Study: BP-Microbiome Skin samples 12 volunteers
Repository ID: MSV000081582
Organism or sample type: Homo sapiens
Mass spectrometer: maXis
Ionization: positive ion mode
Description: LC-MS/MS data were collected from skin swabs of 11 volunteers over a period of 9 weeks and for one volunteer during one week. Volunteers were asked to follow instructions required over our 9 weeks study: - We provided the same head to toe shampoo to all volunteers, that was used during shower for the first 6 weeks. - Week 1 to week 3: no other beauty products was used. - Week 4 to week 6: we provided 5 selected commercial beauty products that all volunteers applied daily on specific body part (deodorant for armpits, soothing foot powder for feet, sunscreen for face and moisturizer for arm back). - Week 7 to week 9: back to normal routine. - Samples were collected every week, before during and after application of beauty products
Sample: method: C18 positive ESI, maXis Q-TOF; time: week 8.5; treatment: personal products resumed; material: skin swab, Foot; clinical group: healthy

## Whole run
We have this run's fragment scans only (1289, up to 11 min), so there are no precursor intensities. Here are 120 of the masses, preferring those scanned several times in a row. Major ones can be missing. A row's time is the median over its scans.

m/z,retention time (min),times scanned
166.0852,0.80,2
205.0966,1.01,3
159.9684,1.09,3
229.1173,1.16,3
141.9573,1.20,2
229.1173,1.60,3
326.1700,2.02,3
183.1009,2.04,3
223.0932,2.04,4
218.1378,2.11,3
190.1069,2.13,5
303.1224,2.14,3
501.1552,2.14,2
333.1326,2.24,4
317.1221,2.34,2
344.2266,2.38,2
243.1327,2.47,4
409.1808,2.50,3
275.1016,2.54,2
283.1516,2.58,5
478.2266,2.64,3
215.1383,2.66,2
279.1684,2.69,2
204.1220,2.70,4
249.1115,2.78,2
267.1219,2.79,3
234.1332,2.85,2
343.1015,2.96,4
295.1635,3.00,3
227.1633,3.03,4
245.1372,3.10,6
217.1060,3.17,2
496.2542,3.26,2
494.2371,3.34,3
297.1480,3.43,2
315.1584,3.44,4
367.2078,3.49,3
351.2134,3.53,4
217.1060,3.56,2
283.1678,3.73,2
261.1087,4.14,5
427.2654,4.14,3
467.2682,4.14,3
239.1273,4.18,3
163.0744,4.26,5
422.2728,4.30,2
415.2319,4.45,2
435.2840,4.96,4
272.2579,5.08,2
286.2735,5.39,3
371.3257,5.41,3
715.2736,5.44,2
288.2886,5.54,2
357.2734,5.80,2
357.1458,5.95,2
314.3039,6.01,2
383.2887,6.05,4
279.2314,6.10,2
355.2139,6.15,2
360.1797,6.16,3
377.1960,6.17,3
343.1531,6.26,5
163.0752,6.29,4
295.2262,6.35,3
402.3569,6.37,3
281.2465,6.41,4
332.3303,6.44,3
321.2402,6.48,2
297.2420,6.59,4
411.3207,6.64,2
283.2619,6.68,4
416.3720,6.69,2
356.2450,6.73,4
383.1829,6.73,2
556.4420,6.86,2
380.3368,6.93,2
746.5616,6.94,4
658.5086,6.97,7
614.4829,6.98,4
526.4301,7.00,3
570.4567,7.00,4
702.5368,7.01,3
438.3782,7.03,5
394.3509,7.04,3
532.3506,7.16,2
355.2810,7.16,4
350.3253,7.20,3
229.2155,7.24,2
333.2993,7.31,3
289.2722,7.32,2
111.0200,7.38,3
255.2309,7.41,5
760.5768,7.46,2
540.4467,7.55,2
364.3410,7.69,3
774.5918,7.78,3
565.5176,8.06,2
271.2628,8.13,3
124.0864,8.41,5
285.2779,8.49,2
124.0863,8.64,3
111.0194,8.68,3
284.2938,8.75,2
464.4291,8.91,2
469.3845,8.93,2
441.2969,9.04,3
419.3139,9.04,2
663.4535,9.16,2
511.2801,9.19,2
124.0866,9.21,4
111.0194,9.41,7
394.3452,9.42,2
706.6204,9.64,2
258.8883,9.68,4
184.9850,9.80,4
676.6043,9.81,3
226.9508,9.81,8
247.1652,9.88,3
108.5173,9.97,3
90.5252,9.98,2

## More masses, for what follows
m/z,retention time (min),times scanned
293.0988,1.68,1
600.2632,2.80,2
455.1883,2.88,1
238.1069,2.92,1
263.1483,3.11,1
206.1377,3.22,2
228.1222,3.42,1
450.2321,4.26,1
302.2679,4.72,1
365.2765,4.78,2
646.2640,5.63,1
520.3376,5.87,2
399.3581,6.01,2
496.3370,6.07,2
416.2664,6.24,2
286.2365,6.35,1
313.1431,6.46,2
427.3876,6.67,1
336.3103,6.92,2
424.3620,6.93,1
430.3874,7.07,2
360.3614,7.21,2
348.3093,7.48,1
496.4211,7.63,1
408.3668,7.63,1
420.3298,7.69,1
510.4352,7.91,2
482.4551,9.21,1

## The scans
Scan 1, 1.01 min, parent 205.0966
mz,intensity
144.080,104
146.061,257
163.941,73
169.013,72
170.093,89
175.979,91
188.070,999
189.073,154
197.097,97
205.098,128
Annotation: [M+H]+ of C11H12N2O2, probably Tryptophan, NC(Cc1c[nH]c2ccccc12)C(=O)O. Class: Indoles and derivatives. This scan alone may not settle the call.
Structure candidates for C11H12N2O2 [M+H]+, most likely first:
  79% Tryptophan, NC(Cc1c[nH]c2ccccc12)C(=O)O
  21% not listed
Assigned peaks:
  205.098 C11H13N2O2+ (precursor)
  188.070 C11H10NO2+ loss of NH3
  146.061 C9H8NO+ loss of C2H5NO
  144.080 C10H10N+ loss of CH3NO2

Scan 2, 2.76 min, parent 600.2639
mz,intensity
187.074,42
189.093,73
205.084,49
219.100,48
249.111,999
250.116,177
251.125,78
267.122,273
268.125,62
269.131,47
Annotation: [M+NH4]+ of C28H38O13. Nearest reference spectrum Lyoniresinol 9'-glucoside, C1(CO)Cc2cc(OC)c(O)c(OC)c2C(c2cc(OC)c(O)c(OC)c2)C1COC1OC(CO)C(O)C(O)C1O; the fit is partial, so an isomer is as likely. The isomer COc1cc(C2c3c(cc(OC)c(O)c3OC)CC(COC3OC(CO)C(O)C(O)C3O)C2CO)cc(OC)c1O fits about as well. Class: Lignans, neolignans and related compounds / Lignan glycosides.
Assigned peaks:
  267.122 C14H19O5+
  249.111 C14H17O4+
  219.100 C13H15O3+
  187.074 C12H11O2+

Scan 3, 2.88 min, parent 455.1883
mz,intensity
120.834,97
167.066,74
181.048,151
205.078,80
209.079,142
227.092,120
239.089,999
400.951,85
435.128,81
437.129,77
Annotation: [2M+Na]+ of C10H16O5, probably Lactone G (AA-DEG), O=C1CCCCC(=O)OCCOCCO1. This ion alone may not settle the call.
Assigned peaks:
  239.089 C10H16NaO5+
  227.092 C11H15O5+
  181.048 C7H10NaO4+

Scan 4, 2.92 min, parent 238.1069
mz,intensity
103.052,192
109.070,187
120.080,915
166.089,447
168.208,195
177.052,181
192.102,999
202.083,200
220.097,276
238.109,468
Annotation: Tentatively N-lactoyl-phenylalanine, CC(O)C(=O)NC(Cc1ccccc1)C(=O)O or a related isomer (C12H15NO4, [M+H]+). Much of the strong signal is not assigned to this ion.

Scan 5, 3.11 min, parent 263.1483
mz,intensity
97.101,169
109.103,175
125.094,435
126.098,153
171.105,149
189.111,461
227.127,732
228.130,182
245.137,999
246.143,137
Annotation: Tentatively the lipid MG 9:1;O2 (C12H22O6, [M+H]+). This scan alone may not settle the call.
Assigned peaks:
  245.137 C12H21O5+ loss of H2O
  227.127 C12H19O4+ loss of 2 H2O
  189.111 C9H17O4+ loss of C3H6O2
  97.101 C7H13+

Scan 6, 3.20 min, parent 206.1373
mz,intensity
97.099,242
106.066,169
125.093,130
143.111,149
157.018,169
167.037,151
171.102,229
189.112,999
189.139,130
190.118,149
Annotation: [M+NH4]+ of C9H16O4, probably Azelaic acid, O=C(O)CCCCCCCC(=O)O. Class: Fatty Acyls. This scan alone may not settle the call.
Structure candidates for C9H16O4 [M+NH4]+, most likely first:
  82% Azelaic acid, O=C(O)CCCCCCCC(=O)O
  18% not listed
Assigned peaks:
  189.112 C9H17O4+ loss of NH3
  171.102 C9H15O3+ loss of H2O + NH3

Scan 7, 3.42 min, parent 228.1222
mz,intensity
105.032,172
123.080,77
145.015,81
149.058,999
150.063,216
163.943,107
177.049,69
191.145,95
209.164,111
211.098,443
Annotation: [M+NH4]+ of C11H14O4, probably 2-(2-Hydroxyethoxy)ethyl benzoate, O=C(OCCOCCO)c1ccccc1. Class: Benzene and substituted derivatives. This scan alone may not settle the call.
Structure candidates for C11H14O4 [M+NH4]+, most likely first:
  71% 2-(2-Hydroxyethoxy)ethyl benzoate, O=C(OCCOCCO)c1ccccc1
  29% not listed
Assigned peaks:
  211.098 C11H15O4+ loss of NH3
  149.058 C9H9O2+
  123.080 C8H11O+
  105.032 C7H5O+ benzoyl

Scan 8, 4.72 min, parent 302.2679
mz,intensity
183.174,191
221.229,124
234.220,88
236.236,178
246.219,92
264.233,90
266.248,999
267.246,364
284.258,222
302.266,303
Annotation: Tentatively the lipid SPB 17:1;O3 (C17H35NO3, [M+H]+).
Assigned peaks:
  302.266 C17H36NO3+ (precursor)
  284.258 C17H34NO2+ loss of H2O
  266.248 C17H32NO+ loss of 2 H2O
  236.236 C16H30N+
  234.220 C16H28N+
  183.174 C12H23O+

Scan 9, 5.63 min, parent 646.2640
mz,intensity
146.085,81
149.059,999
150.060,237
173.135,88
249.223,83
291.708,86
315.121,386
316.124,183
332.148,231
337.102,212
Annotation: [2M+NH4]+ of C18H18O5, probably Diethylene glycol dibenzoate, O=C(OCCOCCOC(=O)c1ccccc1)c1ccccc1. This ion alone may not settle the call.
Assigned peaks:
  332.148 C18H22NO5+
  315.121 C18H19O5+
  249.223 C17H29O+
  149.059 C9H9O2+

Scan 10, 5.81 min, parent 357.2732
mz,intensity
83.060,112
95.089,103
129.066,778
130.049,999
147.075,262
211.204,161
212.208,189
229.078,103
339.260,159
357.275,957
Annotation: Likely Gln-C14:0, CCCCCCCCCCCCCC(=O)NC(CCC(N)=O)C(=O)O or a close isomer (C19H36N2O4, [M+H]+). Class: Carboxylic acids and derivatives.
Structure candidates for C19H36N2O4 [M+H]+, most likely first:
  43% Gln-C14:0, CCCCCCCCCCCCCC(=O)NC(CCC(N)=O)C(=O)O
  4% 5-amino-5-oxo-4-(tetradecanoylamino)pentanoic acid, CCCCCCCCCCCCCC(=O)NC(CCC(=O)O)C(N)=O
  53% not listed
Assigned peaks:
  357.275 C19H37N2O4+ (precursor)
  211.204 C14H27O+
  147.075 C5H11N2O3+
  130.049 C5H8NO3+
  129.066 C5H9N2O2+
  83.060 C4H7N2+

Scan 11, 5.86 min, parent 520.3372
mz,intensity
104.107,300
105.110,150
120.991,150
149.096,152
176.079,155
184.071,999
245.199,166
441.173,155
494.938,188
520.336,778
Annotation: lysophosphatidylcholine; LPC 18:2; C26H50NO7P; [M+H]+.
Assigned peaks:
  520.336 C26H51NO7P+ (precursor)
  149.096 C10H13O+
  104.107 C5H14NO+

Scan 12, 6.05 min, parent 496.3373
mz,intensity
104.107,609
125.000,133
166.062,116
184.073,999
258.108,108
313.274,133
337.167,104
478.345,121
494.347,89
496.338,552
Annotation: Lipid: LPC 16:0 (C24H50NO7P, [M+H]+).
Assigned peaks:
  496.338 C24H51NO7P+ (precursor)
  313.274 C19H37O3+
  258.108 C8H21NO6P+
  184.073 C5H15NO4P+
  166.062 C5H13NO3P+
  125.000 C2H6O4P+
  104.107 C5H14NO+

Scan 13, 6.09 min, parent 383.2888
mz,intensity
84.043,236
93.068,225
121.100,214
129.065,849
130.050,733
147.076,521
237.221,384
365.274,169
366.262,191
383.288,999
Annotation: Likely the lipid FA 16:1 amide of glutamine (C21H38N2O4, [M+H]+).
Assigned peaks:
  383.288 C21H39N2O4+ (precursor)
  366.262 C21H36NO4+ loss of NH3
  237.221 C16H29O+
  147.076 C5H11N2O3+
  130.050 C5H8NO3+
  129.065 C5H9N2O2+
  121.100 C9H13+
  84.043 C4H6NO+

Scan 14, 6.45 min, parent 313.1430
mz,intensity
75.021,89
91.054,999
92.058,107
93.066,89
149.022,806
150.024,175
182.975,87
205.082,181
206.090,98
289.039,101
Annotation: Likely Benzyl butyl phthalate, CCCCOC(=O)c1ccccc1C(=O)OCc1ccccc1 or a close isomer (C19H20O4, [M+H]+). Class: Benzene and substituted derivatives. This scan alone may not settle the call.
Assigned peaks:
  149.022 C8H5O3+
  91.054 C7H7+

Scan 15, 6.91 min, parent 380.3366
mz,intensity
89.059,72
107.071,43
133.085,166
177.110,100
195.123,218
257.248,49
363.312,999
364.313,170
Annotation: Likely 3,6,9,12-Tetraoxatetracosan-1-ol, CCCCCCCCCCCCOCCOCCOCCOCCO or a close isomer (C20H42O5, [M+NH4]+). Class: Organooxygen compounds.
Assigned peaks:
  363.312 C20H43O5+ loss of NH3
  195.123 C8H19O5+
  107.071 C4H11O3+

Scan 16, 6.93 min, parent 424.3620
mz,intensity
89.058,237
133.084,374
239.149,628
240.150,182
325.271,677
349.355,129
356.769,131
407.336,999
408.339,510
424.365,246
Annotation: Likely Laureth-5, CCCCCCCCCCCCOCCOCCOCCOCCOCCO or a close isomer (C22H46O6, [M+NH4]+).
Assigned peaks:
  424.365 C22H50NO6+ (precursor)
  407.336 C22H47O6+ loss of NH3
  325.271 C20H37O3+
  239.149 C10H23O6+

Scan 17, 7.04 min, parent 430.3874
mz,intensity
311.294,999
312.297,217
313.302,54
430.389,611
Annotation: Tentatively bis(2-hydroxyethyl)-methyl-(2-octadecanoyloxyethyl)azanium, CCCCCCCCCCCCCCCCCC(=O)OCC[N+](C)(CCO)CCO or a related isomer (C25H52NO4, [M]+).
Assigned peaks:
  430.389 C25H52NO4+ (precursor)
  311.294 C20H39O2+

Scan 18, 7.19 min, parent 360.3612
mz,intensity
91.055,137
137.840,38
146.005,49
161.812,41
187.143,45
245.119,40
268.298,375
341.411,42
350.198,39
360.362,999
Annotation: Tentatively Cetalkonium, CCCCCCCCCCCCCCCC[N+](C)(C)Cc1ccccc1 or a related isomer (C25H46N, [M]+). Class: Benzene and substituted derivatives.
Assigned peaks:
  360.362 C25H46N+ (precursor)
  268.298 C18H38N+ loss of C7H8
  91.055 C7H7+

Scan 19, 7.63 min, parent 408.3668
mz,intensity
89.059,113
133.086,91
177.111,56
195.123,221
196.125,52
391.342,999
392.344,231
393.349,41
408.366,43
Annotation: Tentatively 2-[2-[2-(2-tetradecoxyethoxy)ethoxy]ethoxy]ethanol, CCCCCCCCCCCCCCOCCOCCOCCOCCO or a related isomer (C22H46O5, [M+NH4]+). Class: Organooxygen compounds.
Assigned peaks:
  408.366 C22H50NO5+ (precursor)
  391.342 C22H47O5+ loss of NH3
  195.123 C8H19O5+

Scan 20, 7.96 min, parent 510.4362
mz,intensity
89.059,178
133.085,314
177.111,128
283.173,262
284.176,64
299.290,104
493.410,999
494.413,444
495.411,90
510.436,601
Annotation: Tentatively CCCCCCCCCCCCCCCOCCOCCOCCOCCOCCOCCO or a related isomer (C27H56O7, [M+NH4]+). Class: Organooxygen compounds.
Assigned peaks:
  510.436 C27H60NO7+ (precursor)
  493.410 C27H57O7+ loss of NH3
  283.173 C12H27O7+

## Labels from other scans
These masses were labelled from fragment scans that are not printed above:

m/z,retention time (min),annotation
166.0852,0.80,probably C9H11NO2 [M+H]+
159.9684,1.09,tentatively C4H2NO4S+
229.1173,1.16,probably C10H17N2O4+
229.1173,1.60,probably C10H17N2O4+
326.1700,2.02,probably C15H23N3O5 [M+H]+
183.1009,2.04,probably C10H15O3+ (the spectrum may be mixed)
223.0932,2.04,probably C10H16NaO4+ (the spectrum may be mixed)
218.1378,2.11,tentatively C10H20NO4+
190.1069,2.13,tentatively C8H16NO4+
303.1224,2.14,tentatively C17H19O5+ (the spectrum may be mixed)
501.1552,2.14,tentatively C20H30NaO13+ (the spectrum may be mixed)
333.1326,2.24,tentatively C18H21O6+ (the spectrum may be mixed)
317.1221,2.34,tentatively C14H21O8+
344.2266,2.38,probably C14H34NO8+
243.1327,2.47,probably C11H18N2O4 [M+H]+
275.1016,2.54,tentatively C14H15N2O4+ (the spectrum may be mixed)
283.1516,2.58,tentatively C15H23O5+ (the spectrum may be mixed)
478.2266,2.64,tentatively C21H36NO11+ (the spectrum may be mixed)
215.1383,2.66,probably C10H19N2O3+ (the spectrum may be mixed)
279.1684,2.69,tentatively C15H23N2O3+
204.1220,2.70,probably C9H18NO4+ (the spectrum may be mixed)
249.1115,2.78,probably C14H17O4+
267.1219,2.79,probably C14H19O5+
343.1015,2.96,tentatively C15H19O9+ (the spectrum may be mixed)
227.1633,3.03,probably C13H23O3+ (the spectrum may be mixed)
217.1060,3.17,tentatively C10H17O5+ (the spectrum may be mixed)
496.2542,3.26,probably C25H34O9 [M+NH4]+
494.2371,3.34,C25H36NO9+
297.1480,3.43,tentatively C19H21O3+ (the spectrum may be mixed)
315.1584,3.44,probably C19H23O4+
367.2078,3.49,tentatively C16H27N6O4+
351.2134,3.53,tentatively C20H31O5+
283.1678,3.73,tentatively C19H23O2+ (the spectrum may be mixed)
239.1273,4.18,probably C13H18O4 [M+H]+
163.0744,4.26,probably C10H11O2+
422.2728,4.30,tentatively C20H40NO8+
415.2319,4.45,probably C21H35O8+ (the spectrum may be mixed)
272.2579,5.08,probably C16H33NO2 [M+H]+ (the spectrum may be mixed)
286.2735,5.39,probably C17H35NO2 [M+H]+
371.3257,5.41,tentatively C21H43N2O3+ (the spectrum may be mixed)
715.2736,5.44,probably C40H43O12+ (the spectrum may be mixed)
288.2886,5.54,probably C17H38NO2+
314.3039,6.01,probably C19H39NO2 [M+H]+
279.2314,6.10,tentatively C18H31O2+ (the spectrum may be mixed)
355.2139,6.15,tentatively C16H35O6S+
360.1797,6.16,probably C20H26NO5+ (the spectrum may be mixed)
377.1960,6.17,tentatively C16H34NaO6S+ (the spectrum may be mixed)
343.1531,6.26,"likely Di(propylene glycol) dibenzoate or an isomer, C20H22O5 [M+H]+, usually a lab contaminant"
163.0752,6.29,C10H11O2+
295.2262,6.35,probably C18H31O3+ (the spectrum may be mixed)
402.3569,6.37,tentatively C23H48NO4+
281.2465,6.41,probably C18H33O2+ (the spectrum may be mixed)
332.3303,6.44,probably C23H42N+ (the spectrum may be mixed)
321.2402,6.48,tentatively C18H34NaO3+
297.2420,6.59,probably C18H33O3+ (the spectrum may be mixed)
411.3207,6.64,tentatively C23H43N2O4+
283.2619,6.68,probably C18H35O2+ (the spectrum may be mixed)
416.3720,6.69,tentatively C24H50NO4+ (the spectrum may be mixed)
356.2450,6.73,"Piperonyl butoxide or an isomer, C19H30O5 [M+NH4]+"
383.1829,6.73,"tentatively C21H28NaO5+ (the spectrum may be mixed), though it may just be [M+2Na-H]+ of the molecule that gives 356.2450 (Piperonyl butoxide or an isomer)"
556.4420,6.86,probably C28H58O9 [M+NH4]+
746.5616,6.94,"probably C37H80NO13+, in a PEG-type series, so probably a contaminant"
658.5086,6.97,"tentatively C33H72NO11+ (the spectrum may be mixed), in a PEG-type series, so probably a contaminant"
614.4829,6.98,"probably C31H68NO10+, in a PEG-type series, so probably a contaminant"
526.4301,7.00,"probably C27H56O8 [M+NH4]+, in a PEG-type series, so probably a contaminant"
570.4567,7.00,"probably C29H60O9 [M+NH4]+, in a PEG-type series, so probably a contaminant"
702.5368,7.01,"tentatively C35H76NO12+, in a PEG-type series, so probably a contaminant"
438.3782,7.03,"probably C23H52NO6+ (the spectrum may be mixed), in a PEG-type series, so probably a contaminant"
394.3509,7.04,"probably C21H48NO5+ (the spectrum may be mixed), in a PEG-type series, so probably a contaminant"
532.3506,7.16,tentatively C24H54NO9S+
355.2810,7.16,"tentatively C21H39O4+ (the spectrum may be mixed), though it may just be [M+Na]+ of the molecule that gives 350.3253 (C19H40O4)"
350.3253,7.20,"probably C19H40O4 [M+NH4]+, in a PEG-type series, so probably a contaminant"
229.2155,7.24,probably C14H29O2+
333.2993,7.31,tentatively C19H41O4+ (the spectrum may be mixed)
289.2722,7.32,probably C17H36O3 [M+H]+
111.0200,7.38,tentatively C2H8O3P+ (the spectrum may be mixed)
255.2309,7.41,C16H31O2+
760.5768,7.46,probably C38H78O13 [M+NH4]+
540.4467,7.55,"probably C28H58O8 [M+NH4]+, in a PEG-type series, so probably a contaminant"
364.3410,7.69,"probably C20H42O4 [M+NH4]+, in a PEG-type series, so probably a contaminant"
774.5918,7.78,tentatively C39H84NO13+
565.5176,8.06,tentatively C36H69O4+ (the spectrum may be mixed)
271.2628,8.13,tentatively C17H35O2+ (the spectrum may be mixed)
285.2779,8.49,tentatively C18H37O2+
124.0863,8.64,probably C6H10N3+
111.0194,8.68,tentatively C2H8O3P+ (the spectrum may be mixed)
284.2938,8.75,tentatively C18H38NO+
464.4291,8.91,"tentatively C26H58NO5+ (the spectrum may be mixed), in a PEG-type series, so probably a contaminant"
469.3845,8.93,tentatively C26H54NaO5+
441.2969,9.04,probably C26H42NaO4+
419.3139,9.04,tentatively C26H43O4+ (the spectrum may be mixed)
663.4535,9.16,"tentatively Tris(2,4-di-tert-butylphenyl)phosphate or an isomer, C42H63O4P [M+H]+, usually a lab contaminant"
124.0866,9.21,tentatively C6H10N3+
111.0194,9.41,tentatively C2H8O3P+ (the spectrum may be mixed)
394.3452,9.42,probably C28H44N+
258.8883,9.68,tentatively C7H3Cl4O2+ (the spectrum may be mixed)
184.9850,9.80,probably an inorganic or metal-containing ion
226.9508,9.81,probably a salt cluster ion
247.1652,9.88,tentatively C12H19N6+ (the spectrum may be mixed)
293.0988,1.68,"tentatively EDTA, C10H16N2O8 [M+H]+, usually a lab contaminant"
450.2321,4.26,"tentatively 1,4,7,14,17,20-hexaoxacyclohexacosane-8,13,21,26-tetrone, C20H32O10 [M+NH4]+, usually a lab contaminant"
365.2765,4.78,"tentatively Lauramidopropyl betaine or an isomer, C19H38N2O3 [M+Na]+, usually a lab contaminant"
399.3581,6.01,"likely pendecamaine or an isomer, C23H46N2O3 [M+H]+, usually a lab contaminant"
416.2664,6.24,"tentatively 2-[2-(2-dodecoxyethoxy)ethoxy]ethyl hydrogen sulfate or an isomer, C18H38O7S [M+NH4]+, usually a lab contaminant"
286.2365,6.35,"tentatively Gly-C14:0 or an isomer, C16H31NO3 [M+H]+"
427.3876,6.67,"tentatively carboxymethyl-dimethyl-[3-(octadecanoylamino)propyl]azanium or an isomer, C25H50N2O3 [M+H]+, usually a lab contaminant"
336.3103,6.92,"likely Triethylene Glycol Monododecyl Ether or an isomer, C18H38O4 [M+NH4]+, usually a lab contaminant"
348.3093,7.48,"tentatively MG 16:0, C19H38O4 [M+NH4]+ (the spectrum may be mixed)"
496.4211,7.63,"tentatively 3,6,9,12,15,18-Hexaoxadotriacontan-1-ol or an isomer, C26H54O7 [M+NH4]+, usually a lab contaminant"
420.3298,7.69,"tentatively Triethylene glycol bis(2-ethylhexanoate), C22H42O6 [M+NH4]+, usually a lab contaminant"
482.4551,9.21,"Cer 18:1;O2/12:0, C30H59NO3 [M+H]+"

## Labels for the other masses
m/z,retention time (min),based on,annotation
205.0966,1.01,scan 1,"likely Tryptophan, C11H12N2O2 [M+H]+"
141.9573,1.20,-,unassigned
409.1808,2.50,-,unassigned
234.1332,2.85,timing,"probably [M+NH4]+ of the molecule that gives 455.1883 (likely Lactone G (AA-DEG)), usually a lab contaminant"
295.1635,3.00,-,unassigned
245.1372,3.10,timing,probably [M+H-H2O]+ of the molecule that gives 263.1483 (tentatively MG 9:1;O2)
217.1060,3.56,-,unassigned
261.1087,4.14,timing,probably [M+Na]+ of the molecule that gives 239.1273 (C13H18O4)
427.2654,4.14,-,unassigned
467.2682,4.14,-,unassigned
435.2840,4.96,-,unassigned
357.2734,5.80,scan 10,"likely Gln-C14:0 or an isomer, C19H36N2O4 [M+H]+"
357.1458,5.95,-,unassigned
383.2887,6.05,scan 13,"likely FA 16:1 amide of glutamine, C21H38N2O4 [M+H]+"
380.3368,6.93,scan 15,"likely 3,6,9,12-Tetraoxatetracosan-1-ol or an isomer, C20H42O5 [M+NH4]+, usually a lab contaminant"
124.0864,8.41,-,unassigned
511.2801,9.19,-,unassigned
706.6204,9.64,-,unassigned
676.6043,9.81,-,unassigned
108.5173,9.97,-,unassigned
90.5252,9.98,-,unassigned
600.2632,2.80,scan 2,"tentatively Lyoniresinol 9'-glucoside or an isomer, C28H38O13 [M+NH4]+"
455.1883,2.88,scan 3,"likely Lactone G (AA-DEG), C10H16O5 [2M+Na]+, usually a lab contaminant"
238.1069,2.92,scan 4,"tentatively N-lactoyl-phenylalanine or an isomer, C12H15NO4 [M+H]+ (the spectrum may be mixed)"
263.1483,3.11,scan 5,"tentatively MG 9:1;O2, C12H22O6 [M+H]+"
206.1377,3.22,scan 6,"likely Azelaic acid, C9H16O4 [M+NH4]+"
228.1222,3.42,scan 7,"likely 2-(2-Hydroxyethoxy)ethyl benzoate, C11H14O4 [M+NH4]+, usually a lab contaminant"
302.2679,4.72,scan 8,"tentatively SPB 17:1;O3, C17H35NO3 [M+H]+"
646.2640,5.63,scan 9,"likely Diethylene glycol dibenzoate, C18H18O5 [2M+NH4]+, usually a lab contaminant"
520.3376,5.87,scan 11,"LPC 18:2, C26H50NO7P [M+H]+"
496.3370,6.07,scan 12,"LPC 16:0, C24H50NO7P [M+H]+"
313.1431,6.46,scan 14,"likely Benzyl butyl phthalate or an isomer, C19H20O4 [M+H]+, usually a lab contaminant"
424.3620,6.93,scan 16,"likely Laureth-5 or an isomer, C22H46O6 [M+NH4]+, usually a lab contaminant"
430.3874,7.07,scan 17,"tentatively bis(2-hydroxyethyl)-methyl-(2-octadecanoyloxyethyl)azanium or an isomer, C25H52NO4 [M]+, usually a lab contaminant"
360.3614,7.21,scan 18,"tentatively Cetalkonium or an isomer, C25H46N [M]+, usually a lab contaminant"
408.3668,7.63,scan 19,"tentatively 2-[2-[2-(2-tetradecoxyethoxy)ethoxy]ethoxy]ethanol or an isomer, C22H46O5 [M+NH4]+, usually a lab contaminant"
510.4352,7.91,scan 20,"tentatively CCCCCCCCCCCCCCCOCCOCCOCCOCCOCCOCCO or an isomer, C27H56O7 [M+NH4]+, usually a lab contaminant"

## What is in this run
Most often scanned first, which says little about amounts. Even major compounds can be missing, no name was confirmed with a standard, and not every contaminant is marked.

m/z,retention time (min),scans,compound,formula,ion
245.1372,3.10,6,tentatively MG 9:1;O2,C12H22O6,probably [M+H-H2O]+
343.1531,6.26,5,"likely Di(propylene glycol) dibenzoate or an isomer, usually a lab contaminant",C20H22O5,[M+H]+
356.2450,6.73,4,Piperonyl butoxide or an isomer,C19H30O5,[M+NH4]+
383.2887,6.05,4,likely FA 16:1 amide of glutamine,C21H38N2O4,[M+H]+
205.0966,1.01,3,likely Tryptophan,C11H12N2O2,[M+H]+
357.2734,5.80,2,likely Gln-C14:0 or an isomer,C19H36N2O4,[M+H]+
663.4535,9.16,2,"tentatively Tris(2,4-di-tert-butylphenyl)phosphate or an isomer, usually a lab contaminant",C42H63O4P,[M+H]+
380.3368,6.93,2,"likely 3,6,9,12-Tetraoxatetracosan-1-ol or an isomer, usually a lab contaminant",C20H42O5,[M+NH4]+
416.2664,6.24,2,"tentatively 2-[2-(2-dodecoxyethoxy)ethoxy]ethyl hydrogen sulfate or an isomer, usually a lab contaminant",C18H38O7S,[M+NH4]+
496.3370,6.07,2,LPC 16:0,C24H50NO7P,[M+H]+
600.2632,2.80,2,tentatively Lyoniresinol 9'-glucoside or an isomer,C28H38O13,[M+NH4]+
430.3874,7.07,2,"tentatively bis(2-hydroxyethyl)-methyl-(2-octadecanoyloxyethyl)azanium or an isomer, usually a lab contaminant",C25H52NO4,[M]+
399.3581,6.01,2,"likely pendecamaine or an isomer, usually a lab contaminant",C23H46N2O3,[M+H]+
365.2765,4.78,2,"tentatively Lauramidopropyl betaine or an isomer, usually a lab contaminant",C19H38N2O3,[M+Na]+
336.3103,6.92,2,"likely Triethylene Glycol Monododecyl Ether or an isomer, usually a lab contaminant",C18H38O4,[M+NH4]+
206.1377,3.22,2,likely Azelaic acid,C9H16O4,[M+NH4]+
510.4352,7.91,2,"tentatively CCCCCCCCCCCCCCCOCCOCCOCCOCCOCCOCCO or an isomer, usually a lab contaminant",C27H56O7,[M+NH4]+
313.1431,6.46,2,"likely Benzyl butyl phthalate or an isomer, usually a lab contaminant",C19H20O4,[M+H]+
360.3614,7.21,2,"tentatively Cetalkonium or an isomer, usually a lab contaminant",C25H46N,[M]+
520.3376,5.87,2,LPC 18:2,C26H50NO7P,[M+H]+
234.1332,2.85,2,"likely Lactone G (AA-DEG), usually a lab contaminant",C10H16O5,probably [M+NH4]+
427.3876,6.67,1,"tentatively carboxymethyl-dimethyl-[3-(octadecanoylamino)propyl]azanium or an isomer, usually a lab contaminant",C25H50N2O3,[M+H]+
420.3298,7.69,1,"tentatively Triethylene glycol bis(2-ethylhexanoate), usually a lab contaminant",C22H42O6,[M+NH4]+
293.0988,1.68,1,"tentatively EDTA, usually a lab contaminant",C10H16N2O8,[M+H]+
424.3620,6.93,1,"likely Laureth-5 or an isomer, usually a lab contaminant",C22H46O6,[M+NH4]+
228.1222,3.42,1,"likely 2-(2-Hydroxyethoxy)ethyl benzoate, usually a lab contaminant",C11H14O4,[M+NH4]+
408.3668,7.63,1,"tentatively 2-[2-[2-(2-tetradecoxyethoxy)ethoxy]ethoxy]ethanol or an isomer, usually a lab contaminant",C22H46O5,[M+NH4]+
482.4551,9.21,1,Cer 18:1;O2/12:0,C30H59NO3,[M+H]+
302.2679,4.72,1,tentatively SPB 17:1;O3,C17H35NO3,[M+H]+
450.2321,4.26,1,"tentatively 1,4,7,14,17,20-hexaoxacyclohexacosane-8,13,21,26-tetrone, usually a lab contaminant",C20H32O10,[M+NH4]+
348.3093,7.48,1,tentatively MG 16:0 (the spectrum may be mixed),C19H38O4,[M+NH4]+
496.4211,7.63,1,"tentatively 3,6,9,12,15,18-Hexaoxadotriacontan-1-ol or an isomer, usually a lab contaminant",C26H54O7,[M+NH4]+
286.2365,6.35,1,tentatively Gly-C14:0 or an isomer,C16H31NO3,[M+H]+
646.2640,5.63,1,"likely Diethylene glycol dibenzoate, usually a lab contaminant",C18H18O5,[2M+NH4]+
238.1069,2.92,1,tentatively N-lactoyl-phenylalanine or an isomer (the spectrum may be mixed),C12H15NO4,[M+H]+